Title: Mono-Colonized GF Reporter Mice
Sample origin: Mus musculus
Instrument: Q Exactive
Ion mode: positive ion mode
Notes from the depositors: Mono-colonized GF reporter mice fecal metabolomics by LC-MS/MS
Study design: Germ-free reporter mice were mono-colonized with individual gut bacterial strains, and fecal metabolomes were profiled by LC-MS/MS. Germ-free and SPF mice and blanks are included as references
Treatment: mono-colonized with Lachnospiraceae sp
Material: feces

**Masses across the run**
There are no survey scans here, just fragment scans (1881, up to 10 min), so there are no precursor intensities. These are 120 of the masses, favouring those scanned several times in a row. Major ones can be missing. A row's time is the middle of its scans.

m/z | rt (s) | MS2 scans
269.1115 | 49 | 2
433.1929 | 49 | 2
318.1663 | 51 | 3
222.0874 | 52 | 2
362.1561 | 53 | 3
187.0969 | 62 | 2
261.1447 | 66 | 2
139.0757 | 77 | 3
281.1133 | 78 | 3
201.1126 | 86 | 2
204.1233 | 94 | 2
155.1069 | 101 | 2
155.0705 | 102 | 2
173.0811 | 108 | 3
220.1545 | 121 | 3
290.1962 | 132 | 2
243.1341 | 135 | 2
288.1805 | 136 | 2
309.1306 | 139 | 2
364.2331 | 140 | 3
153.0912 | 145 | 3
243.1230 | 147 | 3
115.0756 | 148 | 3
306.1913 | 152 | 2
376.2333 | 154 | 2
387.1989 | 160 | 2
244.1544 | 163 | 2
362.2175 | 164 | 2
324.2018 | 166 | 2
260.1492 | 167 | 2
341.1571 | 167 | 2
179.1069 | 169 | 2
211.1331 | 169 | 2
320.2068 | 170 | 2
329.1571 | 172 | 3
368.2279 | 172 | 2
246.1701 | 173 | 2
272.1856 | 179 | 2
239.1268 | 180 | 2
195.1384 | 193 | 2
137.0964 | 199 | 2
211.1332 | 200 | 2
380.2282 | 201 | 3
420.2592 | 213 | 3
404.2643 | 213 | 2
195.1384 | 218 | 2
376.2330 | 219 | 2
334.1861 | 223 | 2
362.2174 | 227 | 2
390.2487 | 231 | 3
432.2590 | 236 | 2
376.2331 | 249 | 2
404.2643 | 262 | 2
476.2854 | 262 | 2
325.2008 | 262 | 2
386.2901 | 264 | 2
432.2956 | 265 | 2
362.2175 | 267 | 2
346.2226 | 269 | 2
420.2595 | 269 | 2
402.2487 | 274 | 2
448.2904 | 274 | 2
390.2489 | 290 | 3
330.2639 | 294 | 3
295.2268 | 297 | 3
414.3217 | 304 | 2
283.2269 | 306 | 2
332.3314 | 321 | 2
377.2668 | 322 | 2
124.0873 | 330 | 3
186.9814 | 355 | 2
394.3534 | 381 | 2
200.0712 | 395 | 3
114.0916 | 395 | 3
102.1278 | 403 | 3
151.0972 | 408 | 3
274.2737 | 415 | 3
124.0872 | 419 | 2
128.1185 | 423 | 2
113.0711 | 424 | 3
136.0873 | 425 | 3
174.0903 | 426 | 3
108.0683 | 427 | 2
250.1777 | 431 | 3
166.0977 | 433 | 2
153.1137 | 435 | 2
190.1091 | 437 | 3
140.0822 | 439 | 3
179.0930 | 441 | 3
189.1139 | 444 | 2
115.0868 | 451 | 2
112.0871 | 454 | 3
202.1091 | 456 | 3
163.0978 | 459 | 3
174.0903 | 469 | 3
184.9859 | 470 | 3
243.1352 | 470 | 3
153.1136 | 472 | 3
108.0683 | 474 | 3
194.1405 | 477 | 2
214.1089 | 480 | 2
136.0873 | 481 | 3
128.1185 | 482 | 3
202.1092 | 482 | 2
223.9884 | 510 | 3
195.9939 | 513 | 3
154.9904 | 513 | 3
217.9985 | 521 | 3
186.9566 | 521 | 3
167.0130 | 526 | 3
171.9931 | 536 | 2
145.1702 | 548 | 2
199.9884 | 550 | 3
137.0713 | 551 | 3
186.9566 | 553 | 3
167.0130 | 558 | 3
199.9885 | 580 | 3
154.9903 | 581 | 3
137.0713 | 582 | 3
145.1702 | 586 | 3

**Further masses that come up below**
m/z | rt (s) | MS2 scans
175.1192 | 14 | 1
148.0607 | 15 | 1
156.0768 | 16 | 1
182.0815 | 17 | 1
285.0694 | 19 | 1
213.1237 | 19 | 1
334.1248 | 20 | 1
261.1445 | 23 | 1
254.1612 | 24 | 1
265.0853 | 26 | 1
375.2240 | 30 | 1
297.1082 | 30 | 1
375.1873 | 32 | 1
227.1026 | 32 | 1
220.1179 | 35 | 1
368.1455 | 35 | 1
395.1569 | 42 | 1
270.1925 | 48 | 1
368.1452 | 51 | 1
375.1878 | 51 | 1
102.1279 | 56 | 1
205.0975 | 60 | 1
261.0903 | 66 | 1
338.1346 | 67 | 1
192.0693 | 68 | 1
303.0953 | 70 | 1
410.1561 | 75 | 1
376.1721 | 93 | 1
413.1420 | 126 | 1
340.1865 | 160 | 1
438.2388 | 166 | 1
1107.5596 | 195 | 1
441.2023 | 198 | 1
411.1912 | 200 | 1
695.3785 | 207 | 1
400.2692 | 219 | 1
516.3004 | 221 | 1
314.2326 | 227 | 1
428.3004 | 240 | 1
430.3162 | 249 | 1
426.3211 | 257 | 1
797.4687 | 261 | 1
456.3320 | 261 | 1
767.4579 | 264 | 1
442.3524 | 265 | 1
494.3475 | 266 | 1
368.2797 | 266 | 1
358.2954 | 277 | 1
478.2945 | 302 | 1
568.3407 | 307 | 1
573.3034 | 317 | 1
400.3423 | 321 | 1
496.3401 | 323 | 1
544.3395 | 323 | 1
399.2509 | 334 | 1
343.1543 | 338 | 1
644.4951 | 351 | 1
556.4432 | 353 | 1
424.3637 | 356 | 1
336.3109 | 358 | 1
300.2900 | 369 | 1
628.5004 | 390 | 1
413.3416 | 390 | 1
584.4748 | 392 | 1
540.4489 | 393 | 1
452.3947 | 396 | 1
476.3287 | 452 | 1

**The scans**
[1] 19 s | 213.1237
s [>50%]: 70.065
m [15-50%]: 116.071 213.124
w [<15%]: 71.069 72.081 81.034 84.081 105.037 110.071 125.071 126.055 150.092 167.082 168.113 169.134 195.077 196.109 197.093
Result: Tentatively Pro-Pro, O=C(O)C1CCCN1C(=O)C1CCCN1 or a related isomer (C10H16N2O3, [M+H]+). Likely class: Carboxylic acids and derivatives.
Annotated peaks:
m/z 213.124 C10H17N2O3+ precursor
m/z 167.082 C8H11N2O2+
m/z 125.071 C6H9N2O+
m/z 116.071 C5H10NO2+
m/z 84.081 C5H10N+
m/z 72.081 C4H10N+
m/z 70.065 C4H8N+

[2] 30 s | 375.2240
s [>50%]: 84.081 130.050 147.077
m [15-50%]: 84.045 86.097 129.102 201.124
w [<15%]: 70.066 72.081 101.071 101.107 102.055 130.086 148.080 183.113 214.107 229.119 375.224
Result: Tentatively Asp-Lys-Ile, CCC(C)C(NC(=O)C(CCCCN)NC(=O)C(N)CC(=O)O)C(=O)O or a related isomer (C16H30N4O6, [M+H]+).
Annotated peaks:
m/z 375.224 C16H31N4O6+ precursor
m/z 229.119 C10H17N2O4+
m/z 214.107 C10H16NO4+
m/z 201.124 C9H17N2O3+
m/z 183.113 C9H15N2O2+
m/z 147.077 C5H11N2O3+
m/z 130.086 C6H12NO2+
m/z 130.050 C5H8NO3+
m/z 129.102 C6H13N2O+
m/z 102.055 C4H8NO2+
m/z 101.107 C5H13N2+
m/z 101.071 C4H9N2O+
m/z 86.097 C5H12N+
m/z 84.081 C5H10N+
m/z 84.045 C4H6NO+
m/z 72.081 C4H10N+
m/z 70.066 C4H8N+

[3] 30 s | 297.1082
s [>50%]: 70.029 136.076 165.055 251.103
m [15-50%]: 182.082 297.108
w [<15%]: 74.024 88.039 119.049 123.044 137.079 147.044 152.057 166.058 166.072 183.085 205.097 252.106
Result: Tentatively NC(CC(=O)NC(Cc1ccc(O)cc1)C(=O)O)C(=O)O (C13H16N2O6, [M+H]+).
Ranked candidates for C13H16N2O6 [M+H]+:
62% NC(CC(=O)NC(Cc1ccc(O)cc1)C(=O)O)C(=O)O
9% Aspartyltyrosine, NC(CC(=O)O)C(=O)NC(Cc1ccc(O)cc1)C(=O)O
29% none of these
Annotated peaks:
m/z 297.108 C13H17N2O6+ precursor
m/z 251.103 C12H15N2O4+
m/z 205.097 C11H13N2O2+
m/z 182.082 C9H12NO3+
m/z 165.055 C9H9O3+
m/z 147.044 C9H7O2+
m/z 136.076 C8H10NO+
m/z 123.044 C7H7O2+
m/z 119.049 C8H7O+
m/z 74.024 C2H4NO2+
m/z 70.029 C3H4NO+

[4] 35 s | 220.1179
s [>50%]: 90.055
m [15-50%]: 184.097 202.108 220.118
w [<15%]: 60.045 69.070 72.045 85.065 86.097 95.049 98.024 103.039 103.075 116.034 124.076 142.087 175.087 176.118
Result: pantothenic acid, C9H17NO5, [M+H]+, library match (level 2). SMILES CC(C)(CO)C(O)C(=O)NCCC(=O)O. Class: Organic oxygen compounds > Organooxygen compounds.
Annotated peaks:
m/z 220.118 C9H18NO5+ precursor
m/z 202.108 C9H16NO4+
m/z 184.097 C9H14NO3+
m/z 142.087 C7H12NO2+
m/z 124.076 C7H10NO+
m/z 116.034 C4H6NO3+ from *C(=O)NCCC(=O)O
m/z 103.075 C5H11O2+ from *C(O)C(C)(C)CO
m/z 98.024 C4H4NO2+
m/z 95.049 C6H7O+
m/z 90.055 C3H8NO2+
m/z 86.097 C5H12N+
m/z 85.065 C5H9O+
m/z 72.045 C3H6NO+
m/z 69.070 C5H9+

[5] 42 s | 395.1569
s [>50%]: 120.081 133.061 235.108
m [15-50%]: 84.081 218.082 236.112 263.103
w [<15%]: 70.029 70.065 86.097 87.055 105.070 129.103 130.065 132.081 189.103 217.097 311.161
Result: Tentatively Asp-Phe-Asn, NC(=O)CC(NC(=O)C(Cc1ccccc1)NC(=O)C(N)CC(=O)O)C(=O)O or a related isomer (C17H22N4O7, [M+H]+). Likely class: Polypeptides.
Annotated peaks:
m/z 311.161 C15H23N2O5+
m/z 263.103 C13H15N2O4+
m/z 235.108 C12H15N2O3+
m/z 218.082 C12H12NO3+
m/z 217.097 C12H13N2O2+
m/z 189.103 C11H13N2O+
m/z 133.061 C4H9N2O3+
m/z 132.081 C9H10N+
m/z 130.065 C9H8N+
m/z 129.103 C6H13N2O+
m/z 120.081 C8H10N+
m/z 105.070 C8H9+
m/z 87.055 C3H7N2O+
m/z 86.097 C5H12N+
m/z 84.081 C5H10N+
m/z 70.065 C4H8N+
m/z 70.029 C3H4NO+

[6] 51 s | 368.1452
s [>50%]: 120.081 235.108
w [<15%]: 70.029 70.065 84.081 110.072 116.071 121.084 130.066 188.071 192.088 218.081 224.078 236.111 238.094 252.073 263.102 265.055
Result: Tentatively Asp-Phe-Ser, NC(CC(=O)O)C(=O)NC(Cc1ccccc1)C(=O)NC(CO)C(=O)O or a related isomer (C16H21N3O7, [M+H]+). Likely class: Polypeptides.
Ranked candidates for C16H21N3O7 [M+H]+:
43% Asp-Phe-Ser, NC(CC(=O)O)C(=O)NC(Cc1ccccc1)C(=O)NC(CO)C(=O)O
5% Phe-Asp-Ser, NC(Cc1ccccc1)C(=O)NC(CC(=O)O)C(=O)NC(CO)C(=O)O
52% none of these
Annotated peaks:
m/z 263.102 C13H15N2O4+
m/z 235.108 C12H15N2O3+
m/z 218.081 C12H12NO3+
m/z 188.071 C11H10NO2+
m/z 130.066 C9H8N+
m/z 120.081 C8H10N+
m/z 116.071 C5H10NO2+
m/z 84.081 C5H10N+
m/z 70.065 C4H8N+
m/z 70.029 C3H4NO+

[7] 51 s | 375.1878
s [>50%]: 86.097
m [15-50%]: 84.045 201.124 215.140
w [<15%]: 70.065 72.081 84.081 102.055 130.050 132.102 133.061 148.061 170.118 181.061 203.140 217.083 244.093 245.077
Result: Tentatively Leu-Glu-Asn, CC(C)CC(N)C(=O)NC(CCC(=O)O)C(=O)NC(CC(N)=O)C(=O)O or a related isomer (C15H26N4O7, [M+H]+). Likely class: Polypeptides.
Ranked candidates for C15H26N4O7 [M+H]+:
5% Leu-Glu-Asn, CC(C)CC(N)C(=O)NC(CCC(=O)O)C(=O)NC(CC(N)=O)C(=O)O
3% Leu-Asp-Gln, CC(C)CC(N)C(=O)NC(CC(=O)O)C(=O)NC(CCC(N)=O)C(=O)O
3% Ile-Glu-Asn, CCC(C)C(N)C(=O)NC(CCC(=O)O)C(=O)NC(CC(N)=O)C(=O)O
89% none of these
Annotated peaks:
m/z 245.077 C9H13N2O6+
m/z 244.093 C9H14N3O5+
m/z 217.083 C8H13N2O5+
m/z 215.140 C10H19N2O3+
m/z 203.140 C9H19N2O3+
m/z 201.124 C9H17N2O3+
m/z 181.061 C8H9N2O3+
m/z 170.118 C9H16NO2+
m/z 148.061 C5H10NO4+
m/z 133.061 C4H9N2O3+
m/z 132.102 C6H14NO2+
m/z 130.050 C5H8NO3+
m/z 102.055 C4H8NO2+
m/z 86.097 C5H12N+
m/z 84.081 C5H10N+
m/z 84.045 C4H6NO+
m/z 72.081 C4H10N+
m/z 70.065 C4H8N+

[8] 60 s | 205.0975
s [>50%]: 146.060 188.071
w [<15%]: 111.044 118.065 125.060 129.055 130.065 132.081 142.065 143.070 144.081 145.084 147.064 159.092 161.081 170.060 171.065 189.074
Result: [M+H]+, C11H12N2O2, NC(Cc1c[nH]c2ccccc12)C(=O)O, Tryptophan [level 2] Alternative with the same formula: O=C(O)CNCc1c[nH]c2ccccc12. Belongs to Organoheterocyclic compounds > Indoles and derivatives.
Annotated peaks:
m/z 188.071 C11H10NO2+
m/z 170.060 C11H8NO+
m/z 159.092 C10H11N2+
m/z 146.060 C9H8NO+
m/z 144.081 C10H10N+
m/z 142.065 C10H8N+
m/z 132.081 C9H10N+
m/z 130.065 C9H8N+
m/z 118.065 C8H8N+

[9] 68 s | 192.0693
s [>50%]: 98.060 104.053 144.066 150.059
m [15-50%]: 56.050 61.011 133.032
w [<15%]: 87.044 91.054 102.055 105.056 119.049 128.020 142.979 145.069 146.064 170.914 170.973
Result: C7H13NO3S, seen as [M+H]+. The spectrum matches N-acetyl-dl-methionine, CSCCC(N=C(C)O)C(=O)O (MSI level 2). Ambiguous: CCCC(=O)NC(CS)C(=O)O fits too.
Annotated peaks:
m/z 150.059 C5H12NO2S+
m/z 146.064 C6H12NOS+
m/z 144.066 C6H10NO3+
m/z 133.032 C5H9O2S+
m/z 104.053 C4H10NS+
m/z 102.055 C4H8NO2+
m/z 98.060 C5H8NO+
m/z 61.011 C2H5S+
m/z 56.050 C3H6N+

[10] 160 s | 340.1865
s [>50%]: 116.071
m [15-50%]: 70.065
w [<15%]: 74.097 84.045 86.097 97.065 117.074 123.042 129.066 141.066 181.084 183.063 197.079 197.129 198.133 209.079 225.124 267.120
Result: Tentatively CCC(C)C(NC(=O)C1CCC(=O)N1)C(=O)N1CCCC1C(=O)O or a related isomer (C16H25N3O5, [M+H]+).
Annotated peaks:
m/z 197.129 C10H17N2O2+
m/z 116.071 C5H10NO2+
m/z 86.097 C5H12N+
m/z 84.045 C4H6NO+
m/z 70.065 C4H8N+

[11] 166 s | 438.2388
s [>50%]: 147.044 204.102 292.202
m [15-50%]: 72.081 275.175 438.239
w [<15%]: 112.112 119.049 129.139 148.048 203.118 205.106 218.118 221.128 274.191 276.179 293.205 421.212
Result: [M+H]+, C25H31N3O4, O=C(C=Cc1ccc(O)cc1)NCCCCNCCCNC(=O)C=Cc1ccc(O)cc1, Dicoumaroyl Spermidine [level 2].
Annotated peaks:
m/z 438.239 C25H32N3O4+ precursor
m/z 421.212 C25H29N2O4+
m/z 292.202 C16H26N3O2+
m/z 275.175 C16H23N2O2+
m/z 274.191 C16H24N3O+
m/z 221.128 C12H17N2O2+ from *NCCCNC(=O)C=Cc1ccc(O)cc1
m/z 204.102 C12H14NO2+ from *CCCNC(=O)C=Cc1ccc(O)cc1
m/z 203.118 C12H15N2O+
m/z 147.044 C9H7O2+ coumaroyl acylium
m/z 129.139 C7H17N2+
m/z 119.049 C8H7O+ from *C=Cc1ccc(O)cc1
m/z 72.081 C4H10N+

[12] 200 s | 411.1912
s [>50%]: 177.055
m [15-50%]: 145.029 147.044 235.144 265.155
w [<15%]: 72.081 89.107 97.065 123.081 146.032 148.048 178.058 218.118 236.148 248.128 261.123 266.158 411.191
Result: [M+H]+ of C23H26N2O5, probably COc1cc(C=CC(=O)NCCCCNC(=O)C=Cc2ccc(O)cc2)ccc1O. Likely class: Cinnamic acids and derivatives.
Ranked candidates for C23H26N2O5 [M+H]+:
72% COc1cc(C=CC(=O)NCCCCNC(=O)C=Cc2ccc(O)cc2)ccc1O
4% Coumaroyl feruloylputrescine, COc1cc(C=CC(=O)N(CCCCN)C(=O)C=Cc2ccc(O)cc2)ccc1O
24% none of these
Annotated peaks:
m/z 411.191 C23H27N2O5+ precursor
m/z 265.155 C14H21N2O3+
m/z 235.144 C13H19N2O2+ from *NCCCCNC(=O)C=Cc1ccc(O)cc1
m/z 218.118 C13H16NO2+ from *CCCCNC(=O)C=Cc1ccc(O)cc1
m/z 177.055 C10H9O3+ feruloyl acylium
m/z 147.044 C9H7O2+ coumaroyl acylium
m/z 145.029 C9H5O2+
m/z 72.081 C4H10N+

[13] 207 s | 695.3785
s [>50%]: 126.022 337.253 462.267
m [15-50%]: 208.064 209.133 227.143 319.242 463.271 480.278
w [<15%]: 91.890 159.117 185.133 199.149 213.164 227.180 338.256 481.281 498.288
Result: Tentatively CC(CCC(=O)NCCS(=O)(=O)O)C1CCC2C3C(O)CC4CC(OC5OC(CO)C(O)C(O)C5O)CCC4(C)C3CC(O)C12C or a related isomer (C32H55NO12S, [M+NH4]+).
Ranked candidates for C32H55NO12S [M+NH4]+:
16% CC(CCC(=O)NCCS(=O)(=O)O)C1CCC2C3C(O)CC4CC(OC5OC(CO)C(O)C(O)C5O)CCC4(C)C3CC(O)C12C
84% none of these
Annotated peaks:
m/z 498.288 C26H44NO6S+
m/z 227.180 C17H23+
m/z 227.143 C16H19O+
m/z 213.164 C16H21+
m/z 208.064 C7H14NO4S+
m/z 199.149 C15H19+
m/z 185.133 C14H17+
m/z 159.117 C12H15+
m/z 126.022 C2H8NO3S+

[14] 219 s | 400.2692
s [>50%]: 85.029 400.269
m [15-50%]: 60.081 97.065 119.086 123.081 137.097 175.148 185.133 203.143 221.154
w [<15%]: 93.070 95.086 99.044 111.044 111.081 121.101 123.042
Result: Lipid: CAR 14:2;O2 (C21H37NO6, [M+H]+).
Annotated peaks:
m/z 400.269 C21H38NO6+ precursor
m/z 221.154 C14H21O2+
m/z 203.143 C14H19O+
m/z 185.133 C14H17+
m/z 175.148 C13H19+
m/z 137.097 C9H13O+
m/z 119.086 C9H11+
m/z 111.081 C7H11O+
m/z 111.044 C6H7O2+
m/z 99.044 C5H7O2+
m/z 97.065 C6H9O+
m/z 95.086 C7H11+
m/z 93.070 C7H9+
m/z 85.029 C4H5O2+
m/z 60.081 C3H10N+

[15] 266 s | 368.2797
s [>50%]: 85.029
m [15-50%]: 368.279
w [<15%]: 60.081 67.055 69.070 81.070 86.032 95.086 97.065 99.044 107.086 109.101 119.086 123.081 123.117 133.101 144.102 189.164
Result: Lipid: CAR 14:2 (C21H37NO4, [M+H]+). The chain is known only by its carbons and double bonds.
Annotated peaks:
m/z 368.279 C21H38NO4+ precursor
m/z 189.164 C14H21+
m/z 109.101 C8H13+
m/z 85.029 C4H5O2+
m/z 81.070 C6H9+
m/z 60.081 C3H10N+

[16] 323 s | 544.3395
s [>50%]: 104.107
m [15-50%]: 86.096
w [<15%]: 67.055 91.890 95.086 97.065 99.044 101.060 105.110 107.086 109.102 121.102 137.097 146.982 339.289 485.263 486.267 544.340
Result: [M+Na]+ of C26H52NO7P. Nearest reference: LPC 18:1; the fit is partial.
Annotated peaks:
m/z 544.340 C26H52NNaO7P+ precursor
m/z 485.263 C23H43NaO7P+
m/z 339.289 C19H40NaO3+
m/z 146.982 C2H5NaO4P+
m/z 109.102 C8H13+
m/z 104.107 C5H14NO+
m/z 95.086 C7H11+
m/z 86.096 C5H12N+

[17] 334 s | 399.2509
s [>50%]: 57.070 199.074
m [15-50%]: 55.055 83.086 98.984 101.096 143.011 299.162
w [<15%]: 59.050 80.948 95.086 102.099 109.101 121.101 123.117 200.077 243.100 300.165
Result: C18H39O7P, seen as [M+H]+; assigned to Tri(butoxyethyl)phosphate, CCCCOCCOP(=O)(OCCOCCCC)OCCOCCCC. Likely class: Organic phosphoric acids and derivatives.
Ranked candidates for C18H39O7P [M+H]+:
95% Tri(butoxyethyl)phosphate, CCCCOCCOP(=O)(OCCOCCCC)OCCOCCCC
5% none of these
Annotated peaks:
m/z 299.162 C12H28O6P+ from *OP(=O)(OCCOCCCC)OCCOCCCC
m/z 243.100 C8H20O6P+
m/z 199.074 C6H16O5P+
m/z 143.011 C2H8O5P+
m/z 123.117 C9H15+
m/z 109.101 C8H13+
m/z 101.096 C6H13O+ from *CCOCCCC
m/z 98.984 H4O4P+
m/z 95.086 C7H11+
m/z 83.086 C6H11+
m/z 59.050 C3H7O+
m/z 57.070 C4H9+ from *CCCC
m/z 55.055 C4H7+

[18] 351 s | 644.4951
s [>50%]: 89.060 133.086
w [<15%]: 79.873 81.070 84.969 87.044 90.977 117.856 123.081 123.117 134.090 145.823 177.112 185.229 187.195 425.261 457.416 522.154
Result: Tentatively CCCCCCCCCCCCOCCOCCOCCOCCOCCOCCOCCOCCOCCOCCO or a related isomer (C32H66O11, [M+NH4]+).
Annotated peaks:
m/z 177.112 C8H17O4+
m/z 133.086 C6H13O3+
m/z 123.117 C9H15+
m/z 89.060 C4H9O2+
m/z 87.044 C4H7O2+
m/z 81.070 C6H9+

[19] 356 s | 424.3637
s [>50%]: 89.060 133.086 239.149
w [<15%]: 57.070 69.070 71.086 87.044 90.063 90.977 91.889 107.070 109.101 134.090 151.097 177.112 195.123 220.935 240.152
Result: Likely Laureth-5, CCCCCCCCCCCCOCCOCCOCCOCCOCCO or a close isomer (C22H46O6, [M+NH4]+). Likely class: Organooxygen compounds.
Ranked candidates for C22H46O6 [M+NH4]+:
49% Laureth-5, CCCCCCCCCCCCOCCOCCOCCOCCOCCO
17% CCCCCCCCCCC(C)OCCOCCOCCOCCOCCO
9% CCCCCCCCCC(CC)OCCOCCOCCOCCOCCO
4% CCCCCCCC(CCCC)OCCOCCOCCOCCOCCO
21% none of these
Annotated peaks:
m/z 239.149 C10H23O6+
m/z 151.097 C6H15O4+

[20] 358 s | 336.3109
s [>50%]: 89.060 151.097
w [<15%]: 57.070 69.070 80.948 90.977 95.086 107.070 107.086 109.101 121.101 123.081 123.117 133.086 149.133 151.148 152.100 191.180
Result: Tentatively Triethylene Glycol Monododecyl Ether, CCCCCCCCCCCCOCCOCCOCCO or a related isomer (C18H38O4, [M+NH4]+). Likely class: Organooxygen compounds.
Annotated peaks:
m/z 151.097 C6H15O4+
m/z 123.117 C9H15+
m/z 109.101 C8H13+
m/z 95.086 C7H11+
m/z 69.070 C5H9+

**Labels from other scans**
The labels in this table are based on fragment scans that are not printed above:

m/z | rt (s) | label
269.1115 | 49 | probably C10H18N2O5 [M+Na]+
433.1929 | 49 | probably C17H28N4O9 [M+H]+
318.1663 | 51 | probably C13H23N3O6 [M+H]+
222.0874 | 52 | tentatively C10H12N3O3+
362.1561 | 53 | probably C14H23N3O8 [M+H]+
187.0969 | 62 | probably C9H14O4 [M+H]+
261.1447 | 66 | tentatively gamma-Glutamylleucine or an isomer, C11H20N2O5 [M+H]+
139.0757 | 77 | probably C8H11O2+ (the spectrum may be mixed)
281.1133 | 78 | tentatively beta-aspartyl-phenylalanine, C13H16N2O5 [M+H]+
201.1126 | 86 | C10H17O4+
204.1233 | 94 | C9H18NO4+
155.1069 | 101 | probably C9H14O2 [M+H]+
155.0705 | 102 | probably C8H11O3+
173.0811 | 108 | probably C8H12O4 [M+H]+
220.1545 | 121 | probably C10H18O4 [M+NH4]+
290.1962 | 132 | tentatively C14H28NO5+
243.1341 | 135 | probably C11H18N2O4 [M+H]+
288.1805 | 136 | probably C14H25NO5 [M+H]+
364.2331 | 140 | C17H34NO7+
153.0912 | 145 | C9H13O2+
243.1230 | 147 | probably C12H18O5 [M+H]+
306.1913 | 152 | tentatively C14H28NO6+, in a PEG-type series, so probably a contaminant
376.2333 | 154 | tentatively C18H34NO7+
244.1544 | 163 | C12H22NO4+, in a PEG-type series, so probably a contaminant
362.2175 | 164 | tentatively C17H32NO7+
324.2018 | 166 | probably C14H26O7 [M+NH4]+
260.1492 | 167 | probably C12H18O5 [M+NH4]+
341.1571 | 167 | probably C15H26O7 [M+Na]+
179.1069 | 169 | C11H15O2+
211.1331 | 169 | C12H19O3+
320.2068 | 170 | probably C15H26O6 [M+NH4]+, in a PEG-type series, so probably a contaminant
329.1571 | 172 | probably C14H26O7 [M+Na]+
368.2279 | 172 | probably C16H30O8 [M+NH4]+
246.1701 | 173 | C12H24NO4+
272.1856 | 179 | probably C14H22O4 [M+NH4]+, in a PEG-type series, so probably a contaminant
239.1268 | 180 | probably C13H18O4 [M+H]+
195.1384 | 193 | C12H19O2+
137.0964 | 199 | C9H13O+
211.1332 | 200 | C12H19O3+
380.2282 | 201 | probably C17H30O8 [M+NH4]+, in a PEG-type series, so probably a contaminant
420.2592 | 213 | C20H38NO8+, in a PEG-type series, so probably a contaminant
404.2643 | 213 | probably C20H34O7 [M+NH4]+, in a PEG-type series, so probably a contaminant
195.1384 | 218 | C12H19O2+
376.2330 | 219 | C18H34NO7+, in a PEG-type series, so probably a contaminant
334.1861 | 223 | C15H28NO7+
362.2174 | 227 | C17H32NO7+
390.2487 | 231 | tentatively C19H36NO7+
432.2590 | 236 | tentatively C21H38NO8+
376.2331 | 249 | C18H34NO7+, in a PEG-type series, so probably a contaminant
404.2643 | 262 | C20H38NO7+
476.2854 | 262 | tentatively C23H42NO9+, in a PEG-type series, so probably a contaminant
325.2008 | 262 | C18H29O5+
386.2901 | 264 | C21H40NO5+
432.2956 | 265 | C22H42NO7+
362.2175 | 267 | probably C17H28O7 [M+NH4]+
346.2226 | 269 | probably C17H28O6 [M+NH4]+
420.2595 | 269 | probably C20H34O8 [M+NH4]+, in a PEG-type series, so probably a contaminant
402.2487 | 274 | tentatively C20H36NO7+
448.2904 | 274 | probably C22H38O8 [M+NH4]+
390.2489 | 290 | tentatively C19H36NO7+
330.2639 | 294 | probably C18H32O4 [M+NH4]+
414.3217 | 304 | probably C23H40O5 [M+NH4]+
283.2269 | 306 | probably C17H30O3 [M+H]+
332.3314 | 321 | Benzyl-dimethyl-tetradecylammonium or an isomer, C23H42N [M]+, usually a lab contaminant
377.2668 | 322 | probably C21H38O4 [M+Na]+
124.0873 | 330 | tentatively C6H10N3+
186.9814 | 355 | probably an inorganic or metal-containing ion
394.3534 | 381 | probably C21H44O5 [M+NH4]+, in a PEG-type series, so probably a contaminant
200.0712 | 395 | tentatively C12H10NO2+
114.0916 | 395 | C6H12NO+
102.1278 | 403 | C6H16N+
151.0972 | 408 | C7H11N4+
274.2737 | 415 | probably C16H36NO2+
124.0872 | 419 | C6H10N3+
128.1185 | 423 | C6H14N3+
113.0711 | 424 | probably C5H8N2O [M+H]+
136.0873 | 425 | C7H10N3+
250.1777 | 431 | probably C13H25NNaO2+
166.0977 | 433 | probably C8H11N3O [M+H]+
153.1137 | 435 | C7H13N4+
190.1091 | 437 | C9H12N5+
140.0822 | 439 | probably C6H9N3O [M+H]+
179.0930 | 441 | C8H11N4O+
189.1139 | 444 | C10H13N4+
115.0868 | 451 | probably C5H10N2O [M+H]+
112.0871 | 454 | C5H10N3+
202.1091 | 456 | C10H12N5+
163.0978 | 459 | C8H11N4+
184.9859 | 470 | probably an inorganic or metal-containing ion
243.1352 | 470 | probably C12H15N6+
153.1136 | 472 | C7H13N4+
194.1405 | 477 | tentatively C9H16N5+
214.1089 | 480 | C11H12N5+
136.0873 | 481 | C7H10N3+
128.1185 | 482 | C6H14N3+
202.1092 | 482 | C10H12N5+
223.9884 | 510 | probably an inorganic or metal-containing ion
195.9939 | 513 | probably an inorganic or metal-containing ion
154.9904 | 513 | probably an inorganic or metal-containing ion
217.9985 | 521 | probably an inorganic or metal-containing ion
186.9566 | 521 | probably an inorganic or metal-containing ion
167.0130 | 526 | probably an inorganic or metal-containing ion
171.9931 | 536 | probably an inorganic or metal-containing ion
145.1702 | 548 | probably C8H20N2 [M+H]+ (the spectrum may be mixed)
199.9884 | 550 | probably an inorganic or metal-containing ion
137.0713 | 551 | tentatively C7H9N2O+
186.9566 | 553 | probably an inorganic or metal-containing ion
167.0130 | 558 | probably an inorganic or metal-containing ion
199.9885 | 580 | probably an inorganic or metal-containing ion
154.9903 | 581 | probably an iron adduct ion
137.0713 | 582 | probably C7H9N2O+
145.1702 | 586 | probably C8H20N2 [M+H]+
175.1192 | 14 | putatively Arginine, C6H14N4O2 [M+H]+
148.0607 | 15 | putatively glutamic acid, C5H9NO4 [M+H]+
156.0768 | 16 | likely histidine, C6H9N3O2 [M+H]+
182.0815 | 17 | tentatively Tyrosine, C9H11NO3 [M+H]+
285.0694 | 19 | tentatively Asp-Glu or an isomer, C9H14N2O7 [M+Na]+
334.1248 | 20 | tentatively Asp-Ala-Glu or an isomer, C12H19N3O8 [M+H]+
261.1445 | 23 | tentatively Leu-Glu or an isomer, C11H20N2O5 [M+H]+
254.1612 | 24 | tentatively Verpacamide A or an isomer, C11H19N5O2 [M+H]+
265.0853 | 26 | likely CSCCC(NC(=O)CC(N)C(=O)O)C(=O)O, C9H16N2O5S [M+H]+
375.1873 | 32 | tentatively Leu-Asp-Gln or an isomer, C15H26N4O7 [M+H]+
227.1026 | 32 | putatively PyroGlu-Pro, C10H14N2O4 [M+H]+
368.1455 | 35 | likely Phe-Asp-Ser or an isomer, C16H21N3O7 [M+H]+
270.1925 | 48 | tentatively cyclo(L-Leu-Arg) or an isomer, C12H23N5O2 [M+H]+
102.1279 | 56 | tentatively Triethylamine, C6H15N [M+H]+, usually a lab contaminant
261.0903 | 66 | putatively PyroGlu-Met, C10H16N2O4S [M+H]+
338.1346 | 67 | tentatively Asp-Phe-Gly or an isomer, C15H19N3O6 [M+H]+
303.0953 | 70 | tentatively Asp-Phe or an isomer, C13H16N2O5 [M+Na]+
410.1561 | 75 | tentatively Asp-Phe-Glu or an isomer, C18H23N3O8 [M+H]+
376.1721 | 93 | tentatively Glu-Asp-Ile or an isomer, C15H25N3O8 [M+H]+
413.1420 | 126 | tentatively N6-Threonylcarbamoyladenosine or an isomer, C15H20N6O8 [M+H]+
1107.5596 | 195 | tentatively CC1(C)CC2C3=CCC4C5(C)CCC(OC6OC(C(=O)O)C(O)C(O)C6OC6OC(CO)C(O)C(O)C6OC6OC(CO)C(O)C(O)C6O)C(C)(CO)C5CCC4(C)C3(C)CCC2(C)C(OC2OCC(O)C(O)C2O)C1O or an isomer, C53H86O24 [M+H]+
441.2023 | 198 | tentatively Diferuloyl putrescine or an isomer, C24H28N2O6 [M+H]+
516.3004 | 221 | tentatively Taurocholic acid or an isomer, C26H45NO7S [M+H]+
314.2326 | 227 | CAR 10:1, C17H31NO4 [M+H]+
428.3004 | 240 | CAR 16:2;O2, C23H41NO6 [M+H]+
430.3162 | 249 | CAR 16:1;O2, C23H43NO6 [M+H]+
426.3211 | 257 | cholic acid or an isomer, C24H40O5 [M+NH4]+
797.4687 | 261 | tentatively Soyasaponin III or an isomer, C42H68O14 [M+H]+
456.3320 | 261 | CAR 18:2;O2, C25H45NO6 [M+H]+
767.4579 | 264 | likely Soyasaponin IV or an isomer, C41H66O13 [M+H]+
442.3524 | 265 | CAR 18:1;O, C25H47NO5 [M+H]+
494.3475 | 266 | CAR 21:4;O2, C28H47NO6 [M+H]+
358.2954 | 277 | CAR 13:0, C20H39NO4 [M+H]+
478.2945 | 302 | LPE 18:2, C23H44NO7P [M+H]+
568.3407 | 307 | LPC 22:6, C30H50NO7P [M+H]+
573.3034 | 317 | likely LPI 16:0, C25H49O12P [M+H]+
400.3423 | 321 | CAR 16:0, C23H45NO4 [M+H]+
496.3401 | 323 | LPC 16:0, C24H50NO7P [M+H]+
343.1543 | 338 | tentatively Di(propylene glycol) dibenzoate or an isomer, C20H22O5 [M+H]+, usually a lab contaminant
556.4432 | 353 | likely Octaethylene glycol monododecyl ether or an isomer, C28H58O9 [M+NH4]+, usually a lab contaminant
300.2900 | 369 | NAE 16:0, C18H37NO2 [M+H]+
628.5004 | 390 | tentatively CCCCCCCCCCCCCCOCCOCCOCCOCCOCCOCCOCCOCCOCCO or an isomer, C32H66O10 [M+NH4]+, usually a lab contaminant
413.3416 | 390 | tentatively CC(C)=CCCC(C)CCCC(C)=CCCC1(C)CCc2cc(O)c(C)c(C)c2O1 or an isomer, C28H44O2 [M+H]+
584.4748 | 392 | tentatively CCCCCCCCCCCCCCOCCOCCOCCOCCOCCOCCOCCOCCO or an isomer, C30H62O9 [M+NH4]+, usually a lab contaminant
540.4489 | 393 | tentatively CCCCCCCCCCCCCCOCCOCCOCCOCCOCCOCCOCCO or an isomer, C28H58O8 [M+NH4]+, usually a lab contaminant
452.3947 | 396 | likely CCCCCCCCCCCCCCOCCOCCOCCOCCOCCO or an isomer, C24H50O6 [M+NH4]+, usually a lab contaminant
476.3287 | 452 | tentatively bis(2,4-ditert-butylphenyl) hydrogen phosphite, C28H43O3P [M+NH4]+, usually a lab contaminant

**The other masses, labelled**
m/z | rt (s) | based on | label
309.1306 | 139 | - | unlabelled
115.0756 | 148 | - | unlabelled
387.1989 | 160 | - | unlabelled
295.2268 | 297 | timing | probably [M+H-H2O]+ of the molecule that gives 330.2639 (C18H32O4)
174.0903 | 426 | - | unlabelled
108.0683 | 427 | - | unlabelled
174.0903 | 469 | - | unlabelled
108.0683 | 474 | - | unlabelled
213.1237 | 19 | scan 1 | tentatively Pro-Pro or an isomer, C10H16N2O3 [M+H]+
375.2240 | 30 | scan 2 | tentatively Asp-Lys-Ile or an isomer, C16H30N4O6 [M+H]+
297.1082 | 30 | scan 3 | tentatively NC(CC(=O)NC(Cc1ccc(O)cc1)C(=O)O)C(=O)O, C13H16N2O6 [M+H]+
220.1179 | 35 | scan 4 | putatively pantothenic acid, C9H17NO5 [M+H]+
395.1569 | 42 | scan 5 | tentatively Asp-Phe-Asn or an isomer, C17H22N4O7 [M+H]+
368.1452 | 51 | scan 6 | tentatively Asp-Phe-Ser or an isomer, C16H21N3O7 [M+H]+
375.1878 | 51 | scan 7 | tentatively Leu-Glu-Asn or an isomer, C15H26N4O7 [M+H]+
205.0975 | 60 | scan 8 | putatively Tryptophan or an isomer, C11H12N2O2 [M+H]+
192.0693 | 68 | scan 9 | putatively N-acetyl-dl-methionine or an isomer, C7H13NO3S [M+H]+
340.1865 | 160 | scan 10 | tentatively CCC(C)C(NC(=O)C1CCC(=O)N1)C(=O)N1CCCC1C(=O)O or an isomer, C16H25N3O5 [M+H]+
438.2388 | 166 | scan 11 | putatively Dicoumaroyl Spermidine, C25H31N3O4 [M+H]+
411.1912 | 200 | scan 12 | likely COc1cc(C=CC(=O)NCCCCNC(=O)C=Cc2ccc(O)cc2)ccc1O, C23H26N2O5 [M+H]+
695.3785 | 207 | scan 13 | tentatively CC(CCC(=O)NCCS(=O)(=O)O)C1CCC2C3C(O)CC4CC(OC5OC(CO)C(O)C(O)C5O)CCC4(C)C3CC(O)C12C or an isomer, C32H55NO12S [M+NH4]+
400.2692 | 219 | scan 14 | CAR 14:2;O2, C21H37NO6 [M+H]+
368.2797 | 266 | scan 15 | CAR 14:2, C21H37NO4 [M+H]+
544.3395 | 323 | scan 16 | tentatively LPC 18:1 or an isomer, C26H52NO7P [M+Na]+
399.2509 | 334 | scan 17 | Tri(butoxyethyl)phosphate, C18H39O7P [M+H]+, usually a lab contaminant
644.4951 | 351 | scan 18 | tentatively CCCCCCCCCCCCOCCOCCOCCOCCOCCOCCOCCOCCOCCOCCO or an isomer, C32H66O11 [M+NH4]+, usually a lab contaminant
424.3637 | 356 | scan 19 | likely Laureth-5 or an isomer, C22H46O6 [M+NH4]+, usually a lab contaminant
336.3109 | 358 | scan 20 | tentatively Triethylene Glycol Monododecyl Ether or an isomer, C18H38O4 [M+NH4]+, usually a lab contaminant

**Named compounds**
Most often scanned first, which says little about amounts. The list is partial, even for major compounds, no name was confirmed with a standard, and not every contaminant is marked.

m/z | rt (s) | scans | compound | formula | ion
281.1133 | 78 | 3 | tentatively beta-aspartyl-phenylalanine | C13H16N2O5 | [M+H]+
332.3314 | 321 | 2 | Benzyl-dimethyl-tetradecylammonium or an isomer, usually a lab contaminant | C23H42N | [M]+
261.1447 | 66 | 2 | tentatively gamma-Glutamylleucine or an isomer | C11H20N2O5 | [M+H]+
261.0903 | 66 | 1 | putatively PyroGlu-Met | C10H16N2O4S | [M+H]+
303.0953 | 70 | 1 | tentatively Asp-Phe or an isomer | C13H16N2O5 | [M+Na]+
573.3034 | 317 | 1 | likely LPI 16:0 | C25H49O12P | [M+H]+
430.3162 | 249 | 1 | CAR 16:1;O2 | C23H43NO6 | [M+H]+
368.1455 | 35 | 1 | likely Phe-Asp-Ser or an isomer | C16H21N3O7 | [M+H]+
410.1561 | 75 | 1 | tentatively Asp-Phe-Glu or an isomer | C18H23N3O8 | [M+H]+
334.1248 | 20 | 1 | tentatively Asp-Ala-Glu or an isomer | C12H19N3O8 | [M+H]+
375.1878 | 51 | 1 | tentatively Leu-Glu-Asn or an isomer | C15H26N4O7 | [M+H]+
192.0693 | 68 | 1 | putatively N-acetyl-dl-methionine or an isomer | C7H13NO3S | [M+H]+
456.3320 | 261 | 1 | CAR 18:2;O2 | C25H45NO6 | [M+H]+
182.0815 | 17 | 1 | tentatively Tyrosine | C9H11NO3 | [M+H]+
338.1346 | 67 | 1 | tentatively Asp-Phe-Gly or an isomer | C15H19N3O6 | [M+H]+
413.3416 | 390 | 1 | tentatively CC(C)=CCCC(C)CCCC(C)=CCCC1(C)CCc2cc(O)c(C)c(C)c2O1 or an isomer | C28H44O2 | [M+H]+
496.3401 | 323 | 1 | LPC 16:0 | C24H50NO7P | [M+H]+
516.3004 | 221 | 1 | tentatively Taurocholic acid or an isomer | C26H45NO7S | [M+H]+
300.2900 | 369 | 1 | NAE 16:0 | C18H37NO2 | [M+H]+
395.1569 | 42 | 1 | tentatively Asp-Phe-Asn or an isomer | C17H22N4O7 | [M+H]+
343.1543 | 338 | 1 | tentatively Di(propylene glycol) dibenzoate or an isomer, usually a lab contaminant | C20H22O5 | [M+H]+
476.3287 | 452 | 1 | tentatively bis(2,4-ditert-butylphenyl) hydrogen phosphite, usually a lab contaminant | C28H43O3P | [M+NH4]+
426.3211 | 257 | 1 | cholic acid or an isomer | C24H40O5 | [M+NH4]+
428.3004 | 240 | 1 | CAR 16:2;O2 | C23H41NO6 | [M+H]+
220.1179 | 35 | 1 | putatively pantothenic acid | C9H17NO5 | [M+H]+
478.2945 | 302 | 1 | LPE 18:2 | C23H44NO7P | [M+H]+
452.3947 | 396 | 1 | likely CCCCCCCCCCCCCCOCCOCCOCCOCCOCCO or an isomer, usually a lab contaminant | C24H50O6 | [M+NH4]+
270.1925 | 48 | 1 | tentatively cyclo(L-Leu-Arg) or an isomer | C12H23N5O2 | [M+H]+
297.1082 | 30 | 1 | tentatively NC(CC(=O)NC(Cc1ccc(O)cc1)C(=O)O)C(=O)O | C13H16N2O6 | [M+H]+
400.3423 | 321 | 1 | CAR 16:0 | C23H45NO4 | [M+H]+
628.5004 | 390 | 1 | tentatively CCCCCCCCCCCCCCOCCOCCOCCOCCOCCOCCOCCOCCOCCO or an isomer, usually a lab contaminant | C32H66O10 | [M+NH4]+
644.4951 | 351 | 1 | tentatively CCCCCCCCCCCCOCCOCCOCCOCCOCCOCCOCCOCCOCCOCCO or an isomer, usually a lab contaminant | C32H66O11 | [M+NH4]+
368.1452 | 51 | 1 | tentatively Asp-Phe-Ser or an isomer | C16H21N3O7 | [M+H]+
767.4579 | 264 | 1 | likely Soyasaponin IV or an isomer | C41H66O13 | [M+H]+
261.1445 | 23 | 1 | tentatively Leu-Glu or an isomer | C11H20N2O5 | [M+H]+
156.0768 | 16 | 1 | likely histidine | C6H9N3O2 | [M+H]+
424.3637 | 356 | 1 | likely Laureth-5 or an isomer, usually a lab contaminant | C22H46O6 | [M+NH4]+
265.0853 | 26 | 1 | likely CSCCC(NC(=O)CC(N)C(=O)O)C(=O)O | C9H16N2O5S | [M+H]+
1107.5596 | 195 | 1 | tentatively CC1(C)CC2C3=CCC4C5(C)CCC(OC6OC(C(=O)O)C(O)C(O)C6OC6OC(CO)C(O)C(O)C6OC6OC(CO)C(O)C(O)C6O)C(C)(CO)C5CCC4(C)C3(C)CCC2(C)C(OC2OCC(O)C(O)C2O)C1O or an isomer | C53H86O24 | [M+H]+
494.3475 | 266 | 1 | CAR 21:4;O2 | C28H47NO6 | [M+H]+
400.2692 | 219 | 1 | CAR 14:2;O2 | C21H37NO6 | [M+H]+
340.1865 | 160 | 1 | tentatively CCC(C)C(NC(=O)C1CCC(=O)N1)C(=O)N1CCCC1C(=O)O or an isomer | C16H25N3O5 | [M+H]+
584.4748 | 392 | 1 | tentatively CCCCCCCCCCCCCCOCCOCCOCCOCCOCCOCCOCCOCCO or an isomer, usually a lab contaminant | C30H62O9 | [M+NH4]+
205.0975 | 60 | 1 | putatively Tryptophan or an isomer | C11H12N2O2 | [M+H]+
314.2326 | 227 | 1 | CAR 10:1 | C17H31NO4 | [M+H]+
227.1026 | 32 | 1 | putatively PyroGlu-Pro | C10H14N2O4 | [M+H]+
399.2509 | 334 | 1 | Tri(butoxyethyl)phosphate, usually a lab contaminant | C18H39O7P | [M+H]+
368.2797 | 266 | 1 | CAR 14:2 | C21H37NO4 | [M+H]+
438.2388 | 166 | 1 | putatively Dicoumaroyl Spermidine | C25H31N3O4 | [M+H]+
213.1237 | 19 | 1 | tentatively Pro-Pro or an isomer | C10H16N2O3 | [M+H]+
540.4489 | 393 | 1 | tentatively CCCCCCCCCCCCCCOCCOCCOCCOCCOCCOCCOCCO or an isomer, usually a lab contaminant | C28H58O8 | [M+NH4]+
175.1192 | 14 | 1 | putatively Arginine | C6H14N4O2 | [M+H]+
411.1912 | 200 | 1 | likely COc1cc(C=CC(=O)NCCCCNC(=O)C=Cc2ccc(O)cc2)ccc1O | C23H26N2O5 | [M+H]+
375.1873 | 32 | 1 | tentatively Leu-Asp-Gln or an isomer | C15H26N4O7 | [M+H]+
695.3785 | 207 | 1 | tentatively CC(CCC(=O)NCCS(=O)(=O)O)C1CCC2C3C(O)CC4CC(OC5OC(CO)C(O)C(O)C5O)CCC4(C)C3CC(O)C12C or an isomer | C32H55NO12S | [M+NH4]+
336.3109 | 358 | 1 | tentatively Triethylene Glycol Monododecyl Ether or an isomer, usually a lab contaminant | C18H38O4 | [M+NH4]+
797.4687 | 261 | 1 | tentatively Soyasaponin III or an isomer | C42H68O14 | [M+H]+
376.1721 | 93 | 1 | tentatively Glu-Asp-Ile or an isomer | C15H25N3O8 | [M+H]+
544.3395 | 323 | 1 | tentatively LPC 18:1 or an isomer | C26H52NO7P | [M+Na]+
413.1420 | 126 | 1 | tentatively N6-Threonylcarbamoyladenosine or an isomer | C15H20N6O8 | [M+H]+
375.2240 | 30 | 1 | tentatively Asp-Lys-Ile or an isomer | C16H30N4O6 | [M+H]+
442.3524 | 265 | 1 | CAR 18:1;O | C25H47NO5 | [M+H]+
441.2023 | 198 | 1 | tentatively Diferuloyl putrescine or an isomer | C24H28N2O6 | [M+H]+
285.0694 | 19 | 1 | tentatively Asp-Glu or an isomer | C9H14N2O7 | [M+Na]+
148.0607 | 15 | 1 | putatively glutamic acid | C5H9NO4 | [M+H]+
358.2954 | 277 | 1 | CAR 13:0 | C20H39NO4 | [M+H]+
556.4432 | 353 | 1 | likely Octaethylene glycol monododecyl ether or an isomer, usually a lab contaminant | C28H58O9 | [M+NH4]+
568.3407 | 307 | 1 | LPC 22:6 | C30H50NO7P | [M+H]+
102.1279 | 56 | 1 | tentatively Triethylamine, usually a lab contaminant | C6H15N | [M+H]+
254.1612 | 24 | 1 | tentatively Verpacamide A or an isomer | C11H19N5O2 | [M+H]+